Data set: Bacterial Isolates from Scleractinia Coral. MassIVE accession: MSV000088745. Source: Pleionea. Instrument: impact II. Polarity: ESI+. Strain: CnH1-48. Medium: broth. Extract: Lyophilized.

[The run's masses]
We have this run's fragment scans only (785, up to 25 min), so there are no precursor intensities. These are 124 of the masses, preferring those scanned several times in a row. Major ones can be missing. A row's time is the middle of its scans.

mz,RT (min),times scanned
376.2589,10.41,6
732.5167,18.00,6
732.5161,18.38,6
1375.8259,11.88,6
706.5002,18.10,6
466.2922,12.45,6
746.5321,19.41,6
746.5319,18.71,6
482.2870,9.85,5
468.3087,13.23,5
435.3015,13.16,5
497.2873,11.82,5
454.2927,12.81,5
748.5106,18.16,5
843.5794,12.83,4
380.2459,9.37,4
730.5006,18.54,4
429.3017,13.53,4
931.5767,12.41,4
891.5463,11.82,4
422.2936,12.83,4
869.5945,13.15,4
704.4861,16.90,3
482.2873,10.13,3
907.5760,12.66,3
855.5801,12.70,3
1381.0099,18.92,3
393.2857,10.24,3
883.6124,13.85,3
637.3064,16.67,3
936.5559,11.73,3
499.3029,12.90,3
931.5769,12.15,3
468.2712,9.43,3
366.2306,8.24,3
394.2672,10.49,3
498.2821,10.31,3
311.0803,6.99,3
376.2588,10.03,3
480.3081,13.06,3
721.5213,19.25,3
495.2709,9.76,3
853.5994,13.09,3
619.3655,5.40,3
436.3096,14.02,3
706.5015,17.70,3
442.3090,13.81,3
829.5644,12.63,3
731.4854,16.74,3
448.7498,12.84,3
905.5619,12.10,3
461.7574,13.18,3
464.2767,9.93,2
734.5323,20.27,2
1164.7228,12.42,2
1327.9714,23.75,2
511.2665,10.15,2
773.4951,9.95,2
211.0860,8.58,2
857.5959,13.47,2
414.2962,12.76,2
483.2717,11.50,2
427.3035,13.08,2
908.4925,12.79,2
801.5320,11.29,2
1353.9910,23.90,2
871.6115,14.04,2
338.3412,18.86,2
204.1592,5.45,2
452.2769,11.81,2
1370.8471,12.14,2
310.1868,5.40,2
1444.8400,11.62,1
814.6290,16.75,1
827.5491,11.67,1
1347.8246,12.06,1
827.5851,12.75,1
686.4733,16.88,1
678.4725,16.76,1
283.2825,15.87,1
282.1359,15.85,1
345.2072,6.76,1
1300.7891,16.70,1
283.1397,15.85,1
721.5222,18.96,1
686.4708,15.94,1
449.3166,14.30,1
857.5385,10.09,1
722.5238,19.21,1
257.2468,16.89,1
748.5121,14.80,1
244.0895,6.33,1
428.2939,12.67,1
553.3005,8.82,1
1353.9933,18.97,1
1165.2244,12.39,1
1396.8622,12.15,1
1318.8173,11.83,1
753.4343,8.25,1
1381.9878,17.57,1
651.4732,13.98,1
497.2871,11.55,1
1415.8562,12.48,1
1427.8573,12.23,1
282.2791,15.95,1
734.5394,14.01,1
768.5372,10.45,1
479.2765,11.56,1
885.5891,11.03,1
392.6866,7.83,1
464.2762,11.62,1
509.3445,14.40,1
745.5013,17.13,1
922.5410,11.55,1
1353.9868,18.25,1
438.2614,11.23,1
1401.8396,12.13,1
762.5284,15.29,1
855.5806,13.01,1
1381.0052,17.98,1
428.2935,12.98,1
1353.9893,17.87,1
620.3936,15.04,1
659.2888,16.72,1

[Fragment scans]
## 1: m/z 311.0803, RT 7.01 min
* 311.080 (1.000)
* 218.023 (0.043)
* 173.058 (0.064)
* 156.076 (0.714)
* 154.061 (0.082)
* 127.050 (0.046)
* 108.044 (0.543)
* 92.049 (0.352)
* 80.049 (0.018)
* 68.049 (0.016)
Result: Sulfadimethoxine, C12H14N4O4S, [M+H]+, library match (level 2). SMILES COc1cc(NS(=O)(=O)c2ccc(N)cc2)nc(OC)n1. (Benzene and substituted derivatives).
Peaks:
- 80.049 = C5H6N+
- 92.049 = C6H6N+
- 108.044 = C6H6NO+
- 127.050 = C5H7N2O2+
- 154.061 = C6H8N3O2+
- 156.076 = C6H10N3O2+
- 218.023 = C6H8N3O4S+
- 311.080 = C12H15N4O4S+ (precursor)

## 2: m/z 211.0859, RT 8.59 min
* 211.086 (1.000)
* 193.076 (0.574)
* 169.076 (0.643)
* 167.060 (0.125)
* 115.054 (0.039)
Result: Likely 1-acetyl beta carboline, CC(=O)c1nccc2c1[nH]c1ccccc12 (C13H10N2O, [M+H]+). Confidence 0.74.
Structure candidates for C13H10N2O [M+H]+, most likely first:
- 1-acetyl beta carboline, CC(=O)c1nccc2c1[nH]c1ccccc12 (74%)
- 1-(3H-benzo[e]benzimidazol-2-yl)ethanone, CC(=O)c1nc2c(ccc3ccccc32)[nH]1 (5%)
- none of these (21%)
Peaks:
- 115.054 = C9H7+
- 167.060 = C11H7N2+
- 169.076 = C11H9N2+
- 193.076 = C13H9N2+
- 211.086 = C13H11N2O+ (precursor)

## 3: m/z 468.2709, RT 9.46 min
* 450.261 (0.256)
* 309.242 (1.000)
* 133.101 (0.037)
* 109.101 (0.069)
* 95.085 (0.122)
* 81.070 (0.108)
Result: A weak lead: LPE 16:1;O, C21H42NO8P, [M+H]+. Confidence 0.61.
Peaks:
- 81.070 = C6H9+
- 95.085 = C7H11+
- 109.101 = C8H13+
- 309.242 = C19H33O3+
- 450.261 = C21H41NO7P+

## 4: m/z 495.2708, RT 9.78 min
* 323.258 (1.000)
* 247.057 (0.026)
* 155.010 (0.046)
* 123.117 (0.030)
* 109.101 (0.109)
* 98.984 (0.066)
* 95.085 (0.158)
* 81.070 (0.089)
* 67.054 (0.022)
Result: A weak lead: LPG 17:2, C23H43O9P, [M+H]+. Confidence 0.60.
Peaks:
- 81.070 = C6H9+
- 95.085 = C7H11+
- 98.984 = H4O4P+
- 109.101 = C8H13+
- 155.010 = C3H8O5P+
- 323.258 = C20H35O3+

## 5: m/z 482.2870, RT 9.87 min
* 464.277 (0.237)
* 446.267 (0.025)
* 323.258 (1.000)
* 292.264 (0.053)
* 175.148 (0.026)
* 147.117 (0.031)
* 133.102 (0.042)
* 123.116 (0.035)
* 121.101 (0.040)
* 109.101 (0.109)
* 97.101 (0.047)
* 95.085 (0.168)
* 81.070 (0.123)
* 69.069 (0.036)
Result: A weak lead: LPE 17:1;O, C22H44NO8P, [M+H]+. Confidence 0.70.
Peaks:
- 81.070 = C6H9+
- 95.085 = C7H11+
- 97.101 = C7H13+
- 109.101 = C8H13+
- 133.102 = C10H13+
- 323.258 = C20H35O3+
- 464.277 = C22H43NO7P+

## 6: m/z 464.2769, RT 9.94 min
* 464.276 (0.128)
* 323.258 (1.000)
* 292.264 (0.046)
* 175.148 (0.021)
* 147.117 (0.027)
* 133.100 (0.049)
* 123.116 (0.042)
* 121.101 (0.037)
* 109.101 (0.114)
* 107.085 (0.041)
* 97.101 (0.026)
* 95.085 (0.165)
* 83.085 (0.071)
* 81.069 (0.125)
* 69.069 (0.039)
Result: Elutes with scan 5, and the two masses fit one molecule, C22H44NO8P, as [M+H]+ there and [M+H-H2O]+ here. Going by this scan only: Level 3: LPE 17:2 | C22H42NO7P | [M+H]+.
Peaks:
- 81.069 = C6H9+
- 83.085 = C6H11+
- 95.085 = C7H11+
- 107.085 = C8H11+
- 109.101 = C8H13+
- 123.116 = C9H15+
- 133.100 = C10H13+
- 292.264 = C19H34NO+
- 323.258 = C20H35O3+
- 464.276 = C22H43NO7P+ (precursor)

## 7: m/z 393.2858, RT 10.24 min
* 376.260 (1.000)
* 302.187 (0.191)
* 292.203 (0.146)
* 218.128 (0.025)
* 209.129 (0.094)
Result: [M+NH4]+ of C21H33N3O3; best candidate, uncertain: CC(C)(C)C(=O)Nc1cc(NC(=O)C(C)(C)C)cc(NC(=O)C(C)(C)C)c1. Confidence 0.65. Likely class: Benzene and substituted derivatives.
Structure candidates for C21H33N3O3 [M+NH4]+, most likely first:
- CC(C)(C)C(=O)Nc1cc(NC(=O)C(C)(C)C)cc(NC(=O)C(C)(C)C)c1 (65%)
- N-[3,5-bis(2-methylbutanoylamino)phenyl]-2-methylbutanamide, CCC(C)C(=O)Nc1cc(NC(=O)C(C)CC)cc(NC(=O)C(C)CC)c1 (5%)
- none of these (30%)
Peaks:
- 209.129 = C11H17N2O2+
- 292.203 = C18H28O3+•
- 302.187 = C19H26O3+•
- 376.260 = C21H34N3O3+

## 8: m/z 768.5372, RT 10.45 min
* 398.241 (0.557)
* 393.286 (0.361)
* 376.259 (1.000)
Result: [2M+NH4]+ of C21H33N3O3; best candidate, uncertain: CC(C)(C)C(=O)Nc1cc(NC(=O)C(C)(C)C)cc(NC(=O)C(C)(C)C)c1. Confidence 0.54. Likely class: Benzene and substituted derivatives. This ion alone may not settle the call.
Peaks:
- 376.259 = C21H34N3O3+
- 393.286 = C21H37N4O3+

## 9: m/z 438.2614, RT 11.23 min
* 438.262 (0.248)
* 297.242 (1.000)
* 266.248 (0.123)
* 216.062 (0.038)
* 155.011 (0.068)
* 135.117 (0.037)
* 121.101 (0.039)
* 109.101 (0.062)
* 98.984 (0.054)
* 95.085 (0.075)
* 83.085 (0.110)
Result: Level 3: LPE 15:1 | C20H40NO7P | [M+H]+.
Peaks:
- 83.085 = C6H11+
- 95.085 = C7H11+
- 98.984 = H4O4P+
- 109.101 = C8H13+
- 266.248 = C17H32NO+
- 297.242 = C18H33O3+
- 438.262 = C20H41NO7P+ (precursor)

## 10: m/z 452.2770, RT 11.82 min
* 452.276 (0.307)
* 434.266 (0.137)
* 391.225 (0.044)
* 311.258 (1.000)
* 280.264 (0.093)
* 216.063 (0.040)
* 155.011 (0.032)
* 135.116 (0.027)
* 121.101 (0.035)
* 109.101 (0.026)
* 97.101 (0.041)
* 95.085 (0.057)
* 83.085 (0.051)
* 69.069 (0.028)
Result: Lipid: LPE 16:1 (C21H42NO7P, [M+H]+).
Peaks:
- 83.085 = C6H11+
- 95.085 = C7H11+
- 97.101 = C7H13+
- 280.264 = C18H34NO+
- 311.258 = C19H35O3+
- 391.225 = C19H36O6P+
- 434.266 = C21H41NO6P+
- 452.276 = C21H43NO7P+ (precursor)

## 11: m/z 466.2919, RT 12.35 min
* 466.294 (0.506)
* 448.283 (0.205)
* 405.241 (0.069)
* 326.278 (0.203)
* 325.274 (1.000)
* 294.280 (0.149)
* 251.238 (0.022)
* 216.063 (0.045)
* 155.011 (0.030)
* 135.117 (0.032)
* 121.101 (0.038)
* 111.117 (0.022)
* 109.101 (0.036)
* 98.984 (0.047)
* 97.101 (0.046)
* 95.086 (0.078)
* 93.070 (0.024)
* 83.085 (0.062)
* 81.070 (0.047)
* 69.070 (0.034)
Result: Fragments are those of a lysophosphatidylethanolamine. Mass fits LPE 17:1, C22H44NO7P, as [M+H]+.
Peaks:
- 81.070 = C6H9+
- 83.085 = C6H11+
- 95.086 = C7H11+
- 97.101 = C7H13+
- 98.984 = H4O4P+
- 216.063 = C5H15NO6P+
- 466.294 = C22H45NO7P+ (precursor)

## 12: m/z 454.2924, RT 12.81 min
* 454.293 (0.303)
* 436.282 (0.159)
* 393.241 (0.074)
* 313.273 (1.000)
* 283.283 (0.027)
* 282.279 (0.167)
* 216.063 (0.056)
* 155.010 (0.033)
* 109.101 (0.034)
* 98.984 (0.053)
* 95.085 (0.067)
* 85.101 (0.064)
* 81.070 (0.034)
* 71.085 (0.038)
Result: Lipid: LPE 16:0 (C21H44NO7P, [M+H]+).
Peaks:
- 85.101 = C6H13+
- 95.085 = C7H11+
- 98.984 = H4O4P+
- 216.063 = C5H15NO6P+
- 282.279 = C18H36NO+
- 313.273 = C19H37O3+
- 436.282 = C21H43NO6P+
- 454.293 = C21H45NO7P+ (precursor)

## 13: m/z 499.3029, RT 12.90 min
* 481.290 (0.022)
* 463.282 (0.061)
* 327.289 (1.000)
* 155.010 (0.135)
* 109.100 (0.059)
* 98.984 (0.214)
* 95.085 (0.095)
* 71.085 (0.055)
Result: A weak lead: LPG 17:0, C23H47O9P, [M+H]+. Confidence 0.95.
Peaks:
- 71.085 = C5H11+
- 95.085 = C7H11+
- 98.984 = H4O4P+
- 109.100 = C8H13+
- 155.010 = C3H8O5P+
- 327.289 = C20H39O3+
- 463.282 = C23H44O7P+

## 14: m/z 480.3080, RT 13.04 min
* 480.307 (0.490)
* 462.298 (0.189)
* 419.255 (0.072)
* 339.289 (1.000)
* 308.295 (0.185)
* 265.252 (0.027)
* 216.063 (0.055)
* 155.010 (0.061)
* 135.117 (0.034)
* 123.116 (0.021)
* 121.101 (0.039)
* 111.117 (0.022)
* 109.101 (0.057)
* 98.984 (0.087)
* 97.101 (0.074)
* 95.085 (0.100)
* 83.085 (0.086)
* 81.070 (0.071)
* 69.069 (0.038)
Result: Lipid: LPE 18:1 (C23H46NO7P, [M+H]+).
Peaks:
- 81.070 = C6H9+
- 83.085 = C6H11+
- 95.085 = C7H11+
- 97.101 = C7H13+
- 98.984 = H4O4P+
- 109.101 = C8H13+
- 155.010 = C3H8O5P+
- 216.063 = C5H15NO6P+
- 308.295 = C20H38NO+
- 339.289 = C21H39O3+
- 419.255 = C21H40O6P+
- 462.298 = C23H45NO6P+
- 480.307 = C23H47NO7P+ (precursor)

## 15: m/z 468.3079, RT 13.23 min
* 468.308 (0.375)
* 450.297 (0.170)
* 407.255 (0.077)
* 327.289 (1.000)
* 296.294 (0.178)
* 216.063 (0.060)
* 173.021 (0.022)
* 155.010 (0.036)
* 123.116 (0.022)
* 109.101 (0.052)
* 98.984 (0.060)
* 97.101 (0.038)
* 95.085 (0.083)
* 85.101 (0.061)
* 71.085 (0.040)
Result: LPE 17:0, C22H46NO7P, [M+H]+; lysophosphatidylethanolamine by its class-specific fragments.
Peaks:
- 85.101 = C6H13+
- 95.085 = C7H11+
- 98.984 = H4O4P+
- 109.101 = C8H13+
- 216.063 = C5H15NO6P+
- 296.294 = C19H38NO+
- 327.289 = C20H39O3+
- 407.255 = C20H40O6P+
- 450.297 = C22H45NO6P+
- 468.308 = C22H47NO7P+ (precursor)

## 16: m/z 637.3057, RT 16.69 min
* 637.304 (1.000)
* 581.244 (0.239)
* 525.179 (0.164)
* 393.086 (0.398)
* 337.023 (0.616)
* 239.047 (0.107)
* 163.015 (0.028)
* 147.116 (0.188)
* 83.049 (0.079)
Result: [M+H]+ of C33H50O8P2; best candidate, uncertain: CC(C)(C)c1ccc(OP2(=O)OCC3(CO2)COP(=O)(Oc2ccc(C(C)(C)C)cc2C(C)(C)C)OC3)c(C(C)(C)C)c1. Confidence 0.64.
Structure candidates for C33H50O8P2 [M+H]+, most likely first:
- CC(C)(C)c1ccc(OP2(=O)OCC3(CO2)COP(=O)(Oc2ccc(C(C)(C)C)cc2C(C)(C)C)OC3)c(C(C)(C)C)c1 (64%)
- none of these (36%)
Peaks:
- 83.049 = C5H7O+
- 147.116 = C11H15+
- 163.015 = C5H8O4P+
- 239.047 = C11H12O4P+
- 337.023 = C11H15O8P2+
- 393.086 = C15H23O8P2+
- 525.179 = C25H35O8P2+
- 637.304 = C33H51O8P2+ (precursor)

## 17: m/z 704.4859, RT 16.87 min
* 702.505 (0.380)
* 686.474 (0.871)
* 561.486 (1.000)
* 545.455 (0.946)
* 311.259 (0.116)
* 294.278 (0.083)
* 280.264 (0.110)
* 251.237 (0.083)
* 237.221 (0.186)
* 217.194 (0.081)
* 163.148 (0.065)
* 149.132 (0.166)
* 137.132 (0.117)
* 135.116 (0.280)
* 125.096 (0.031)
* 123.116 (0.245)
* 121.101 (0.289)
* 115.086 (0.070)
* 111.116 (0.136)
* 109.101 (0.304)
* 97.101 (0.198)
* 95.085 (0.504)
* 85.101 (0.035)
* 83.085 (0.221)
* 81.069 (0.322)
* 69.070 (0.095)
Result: A weak lead: PE 32:2;O, C37H70NO9P, [M+H]+. Confidence 0.54.
Peaks:
- 69.070 = C5H9+
- 81.069 = C6H9+
- 83.085 = C6H11+
- 95.085 = C7H11+
- 97.101 = C7H13+
- 109.101 = C8H13+
- 111.116 = C8H15+
- 121.101 = C9H13+
- 123.116 = C9H15+
- 135.116 = C10H15+
- 137.132 = C10H17+
- 149.132 = C11H17+
- 163.148 = C12H19+
- 217.194 = C16H25+
- 237.221 = C16H29O+
- 251.237 = C17H31O+
- 294.278 = C19H36NO+
- 311.259 = C22H33N+•
- 545.455 = C35H61O4+
- 561.486 = C36H65O4+
- 686.474 = C37H69NO8P+

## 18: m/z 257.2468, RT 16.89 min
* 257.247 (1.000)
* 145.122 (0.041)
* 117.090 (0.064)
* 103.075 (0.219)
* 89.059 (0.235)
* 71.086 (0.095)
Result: [M+H]+ of C16H32O2; a weak lead is Ethyl myristate, CCCCCCCCCCCCCC(=O)OCC or something close to it. Confidence 0.52.
Structure candidates for C16H32O2 [M+H]+, most likely first:
- Ethyl myristate, CCCCCCCCCCCCCC(=O)OCC (34%)
- Dodecyl butyrate, CCCCCCCCCCCCOC(=O)CCC (4%)
- Palmitic acid, CCCCCCCCCCCCCCCC(=O)O (3%)
- none of these (59%)
Peaks:
- 71.086 = C5H11+
- 103.075 = C5H11O2+
- 117.090 = C6H13O2+
- 145.122 = C8H17O2+
- 257.247 = C16H33O2+ (precursor)

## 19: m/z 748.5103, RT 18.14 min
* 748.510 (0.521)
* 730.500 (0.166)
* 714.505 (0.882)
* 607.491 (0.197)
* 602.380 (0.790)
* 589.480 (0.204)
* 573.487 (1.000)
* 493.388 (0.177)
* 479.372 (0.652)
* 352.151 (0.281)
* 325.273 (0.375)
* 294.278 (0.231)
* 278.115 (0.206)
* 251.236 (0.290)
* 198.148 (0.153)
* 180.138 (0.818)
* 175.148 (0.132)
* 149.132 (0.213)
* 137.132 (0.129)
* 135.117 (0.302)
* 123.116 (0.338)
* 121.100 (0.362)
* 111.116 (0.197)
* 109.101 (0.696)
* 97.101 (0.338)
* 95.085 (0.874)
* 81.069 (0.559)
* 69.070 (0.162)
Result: A weak lead: PS 33:1, C39H74NO10P, [M+H]+. Confidence 0.59.
Peaks:
- 69.070 = C5H9+
- 81.069 = C6H9+
- 95.085 = C7H11+
- 97.101 = C7H13+
- 109.101 = C8H13+
- 111.116 = C8H15+
- 121.100 = C9H13+
- 123.116 = C9H15+
- 135.117 = C10H15+
- 137.132 = C10H17+
- 149.132 = C11H17+
- 175.148 = C13H19+
- 180.138 = C11H18NO+
- 198.148 = C11H20NO2+
- 251.236 = C17H31O+
- 278.115 = C11H21NO5P+
- 294.278 = C19H36NO+
- 325.273 = C20H37O3+
- 352.151 = C14H27NO7P+
- 479.372 = C29H51O5+
- 493.388 = C30H53O5+
- 573.487 = C37H65O4+
- 589.480 = C37H65O5+
- 602.380 = C31H57NO8P+
- 607.491 = C37H67O6+
- 730.500 = C39H73NO9P+
- 748.510 = C39H75NO10P+ (precursor)

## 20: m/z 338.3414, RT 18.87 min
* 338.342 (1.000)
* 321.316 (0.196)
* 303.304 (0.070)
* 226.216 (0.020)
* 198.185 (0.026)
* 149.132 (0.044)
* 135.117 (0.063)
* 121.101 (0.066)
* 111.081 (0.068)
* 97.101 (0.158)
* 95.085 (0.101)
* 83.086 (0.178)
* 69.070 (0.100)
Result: A weak lead: FA 22:1 amide, C22H43NO, [M+H]+. Confidence 0.54.
Peaks:
- 69.070 = C5H9+
- 83.086 = C6H11+
- 95.085 = C7H11+
- 97.101 = C7H13+
- 111.081 = C7H11O+
- 121.101 = C9H13+
- 135.117 = C10H15+
- 149.132 = C11H17+
- 198.185 = C12H24NO+
- 226.216 = C14H28NO+
- 303.304 = C22H39+
- 338.342 = C22H44NO+ (precursor)

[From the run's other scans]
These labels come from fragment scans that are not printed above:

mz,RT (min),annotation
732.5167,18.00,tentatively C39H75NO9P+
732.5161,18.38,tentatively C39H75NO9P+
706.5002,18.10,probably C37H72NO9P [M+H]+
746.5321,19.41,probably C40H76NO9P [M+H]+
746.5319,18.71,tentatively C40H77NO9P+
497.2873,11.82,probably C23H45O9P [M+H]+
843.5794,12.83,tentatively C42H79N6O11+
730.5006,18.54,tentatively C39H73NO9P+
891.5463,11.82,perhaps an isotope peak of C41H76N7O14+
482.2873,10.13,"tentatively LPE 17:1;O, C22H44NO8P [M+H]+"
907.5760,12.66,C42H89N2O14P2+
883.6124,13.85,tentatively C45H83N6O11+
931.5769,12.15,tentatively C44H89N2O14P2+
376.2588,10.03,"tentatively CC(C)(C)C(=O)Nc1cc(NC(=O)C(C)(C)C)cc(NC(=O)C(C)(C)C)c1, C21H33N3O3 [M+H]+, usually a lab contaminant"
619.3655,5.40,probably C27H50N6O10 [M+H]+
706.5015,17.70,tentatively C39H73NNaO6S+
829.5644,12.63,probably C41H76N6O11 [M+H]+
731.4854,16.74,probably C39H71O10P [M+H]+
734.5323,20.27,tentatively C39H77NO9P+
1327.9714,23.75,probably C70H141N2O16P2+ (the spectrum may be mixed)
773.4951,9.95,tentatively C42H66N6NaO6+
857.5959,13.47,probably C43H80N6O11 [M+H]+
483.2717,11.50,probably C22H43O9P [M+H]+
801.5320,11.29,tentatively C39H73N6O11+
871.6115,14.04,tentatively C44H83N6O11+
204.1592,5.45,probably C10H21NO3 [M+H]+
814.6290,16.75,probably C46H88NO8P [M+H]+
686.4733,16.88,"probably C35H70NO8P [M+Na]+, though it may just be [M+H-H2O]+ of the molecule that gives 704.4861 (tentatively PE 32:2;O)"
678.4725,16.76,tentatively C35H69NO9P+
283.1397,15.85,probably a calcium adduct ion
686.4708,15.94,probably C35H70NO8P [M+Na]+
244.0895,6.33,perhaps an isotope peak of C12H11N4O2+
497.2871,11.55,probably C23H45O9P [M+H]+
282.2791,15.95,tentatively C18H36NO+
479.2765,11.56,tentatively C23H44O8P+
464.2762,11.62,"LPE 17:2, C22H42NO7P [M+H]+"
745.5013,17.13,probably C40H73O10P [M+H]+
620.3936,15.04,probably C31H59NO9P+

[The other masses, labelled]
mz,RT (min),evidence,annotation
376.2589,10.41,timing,"probably [M+H]+ of the molecule that gives 768.5372 (C21H33N3O3), usually a lab contaminant"
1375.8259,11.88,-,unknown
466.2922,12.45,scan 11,"LPE 17:1, C22H44NO7P [M+H]+"
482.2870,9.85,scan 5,"tentatively LPE 17:1;O, C22H44NO8P [M+H]+"
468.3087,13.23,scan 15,"LPE 17:0, C22H46NO7P [M+H]+"
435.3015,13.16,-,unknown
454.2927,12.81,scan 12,"LPE 16:0, C21H44NO7P [M+H]+"
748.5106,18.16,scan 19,"tentatively PS 33:1, C39H74NO10P [M+H]+"
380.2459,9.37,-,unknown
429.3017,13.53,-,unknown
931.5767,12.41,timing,probably [2M+H]+ of the molecule that gives 466.2922 (LPE 17:1)
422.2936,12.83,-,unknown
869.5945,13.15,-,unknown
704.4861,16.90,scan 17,"tentatively PE 32:2;O, C37H70NO9P [M+H]+"
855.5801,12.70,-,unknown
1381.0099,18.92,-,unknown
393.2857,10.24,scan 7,"tentatively CC(C)(C)C(=O)Nc1cc(NC(=O)C(C)(C)C)cc(NC(=O)C(C)(C)C)c1, C21H33N3O3 [M+NH4]+, usually a lab contaminant"
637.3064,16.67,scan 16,"tentatively CC(C)(C)c1ccc(OP2(=O)OCC3(CO2)COP(=O)(Oc2ccc(C(C)(C)C)cc2C(C)(C)C)OC3)c(C(C)(C)C)c1, C33H50O8P2 [M+H]+, usually a lab contaminant"
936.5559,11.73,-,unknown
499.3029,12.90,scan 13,"tentatively LPG 17:0, C23H47O9P [M+H]+"
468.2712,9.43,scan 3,"tentatively LPE 16:1;O, C21H42NO8P [M+H]+"
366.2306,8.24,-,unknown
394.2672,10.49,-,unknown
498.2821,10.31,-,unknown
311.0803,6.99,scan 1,"putatively Sulfadimethoxine, C12H14N4O4S [M+H]+, often an added standard"
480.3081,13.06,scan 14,"LPE 18:1, C23H46NO7P [M+H]+"
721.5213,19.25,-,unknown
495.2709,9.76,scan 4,"tentatively LPG 17:2, C23H43O9P [M+H]+"
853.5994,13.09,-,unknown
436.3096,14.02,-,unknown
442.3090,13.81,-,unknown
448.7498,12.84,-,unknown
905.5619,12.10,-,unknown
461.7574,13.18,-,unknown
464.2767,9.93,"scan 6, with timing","LPE 17:2, C22H42NO7P [M+H]+, though it may just be [M+H-H2O]+ of the molecule that gives 482.2870 (tentatively LPE 17:1;O)"
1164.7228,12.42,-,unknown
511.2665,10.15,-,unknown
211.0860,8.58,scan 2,"likely 1-acetyl beta carboline, C13H10N2O [M+H]+"
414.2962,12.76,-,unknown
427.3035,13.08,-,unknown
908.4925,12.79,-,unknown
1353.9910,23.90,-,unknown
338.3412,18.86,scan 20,"tentatively FA 22:1 amide, C22H43NO [M+H]+, usually a lab contaminant"
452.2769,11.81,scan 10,"LPE 16:1, C21H42NO7P [M+H]+"
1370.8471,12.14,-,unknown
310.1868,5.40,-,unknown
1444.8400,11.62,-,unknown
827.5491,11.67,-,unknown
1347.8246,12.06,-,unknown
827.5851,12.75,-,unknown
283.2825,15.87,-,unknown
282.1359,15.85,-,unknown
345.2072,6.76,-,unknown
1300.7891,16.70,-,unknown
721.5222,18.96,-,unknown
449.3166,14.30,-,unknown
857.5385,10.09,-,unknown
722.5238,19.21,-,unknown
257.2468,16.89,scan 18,"tentatively Ethyl myristate or an isomer, C16H32O2 [M+H]+"
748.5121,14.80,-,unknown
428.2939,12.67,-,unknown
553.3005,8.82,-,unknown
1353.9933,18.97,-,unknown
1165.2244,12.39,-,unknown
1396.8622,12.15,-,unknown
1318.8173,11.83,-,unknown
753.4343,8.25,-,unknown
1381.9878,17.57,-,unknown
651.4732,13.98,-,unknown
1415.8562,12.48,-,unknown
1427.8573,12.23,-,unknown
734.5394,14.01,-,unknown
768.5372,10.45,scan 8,"tentatively CC(C)(C)C(=O)Nc1cc(NC(=O)C(C)(C)C)cc(NC(=O)C(C)(C)C)c1, C21H33N3O3 [2M+NH4]+, usually a lab contaminant"
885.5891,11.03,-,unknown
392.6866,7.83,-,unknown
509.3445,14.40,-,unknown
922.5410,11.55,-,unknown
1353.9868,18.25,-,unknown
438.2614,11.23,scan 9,"LPE 15:1, C20H40NO7P [M+H]+"
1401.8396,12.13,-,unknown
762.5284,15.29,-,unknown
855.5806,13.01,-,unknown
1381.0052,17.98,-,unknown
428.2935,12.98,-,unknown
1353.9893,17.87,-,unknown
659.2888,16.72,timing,"probably [M+Na]+ of the molecule that gives 637.3064 (C33H50O8P2), usually a lab contaminant"

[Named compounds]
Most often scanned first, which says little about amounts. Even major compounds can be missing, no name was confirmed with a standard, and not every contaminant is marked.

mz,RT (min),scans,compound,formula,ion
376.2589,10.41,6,"tentatively CC(C)(C)C(=O)Nc1cc(NC(=O)C(C)(C)C)cc(NC(=O)C(C)(C)C)c1, usually a lab contaminant",C21H33N3O3,probably [M+H]+
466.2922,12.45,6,LPE 17:1,C22H44NO7P,[M+H]+
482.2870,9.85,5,tentatively LPE 17:1;O,C22H44NO8P,[M+H]+
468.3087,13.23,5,LPE 17:0,C22H46NO7P,[M+H]+
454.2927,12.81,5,LPE 16:0,C21H44NO7P,[M+H]+
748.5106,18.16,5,tentatively PS 33:1,C39H74NO10P,[M+H]+
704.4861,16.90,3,tentatively PE 32:2;O,C37H70NO9P,[M+H]+
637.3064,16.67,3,"tentatively CC(C)(C)c1ccc(OP2(=O)OCC3(CO2)COP(=O)(Oc2ccc(C(C)(C)C)cc2C(C)(C)C)OC3)c(C(C)(C)C)c1, usually a lab contaminant",C33H50O8P2,[M+H]+
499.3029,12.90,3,tentatively LPG 17:0,C23H47O9P,[M+H]+
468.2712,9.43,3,tentatively LPE 16:1;O,C21H42NO8P,[M+H]+
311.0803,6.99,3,"putatively Sulfadimethoxine, often an added standard",C12H14N4O4S,[M+H]+
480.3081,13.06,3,LPE 18:1,C23H46NO7P,[M+H]+
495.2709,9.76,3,tentatively LPG 17:2,C23H43O9P,[M+H]+
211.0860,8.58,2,likely 1-acetyl beta carboline,C13H10N2O,[M+H]+
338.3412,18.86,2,"tentatively FA 22:1 amide, usually a lab contaminant",C22H43NO,[M+H]+
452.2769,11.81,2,LPE 16:1,C21H42NO7P,[M+H]+
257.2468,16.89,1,tentatively Ethyl myristate or an isomer,C16H32O2,[M+H]+
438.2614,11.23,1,LPE 15:1,C20H40NO7P,[M+H]+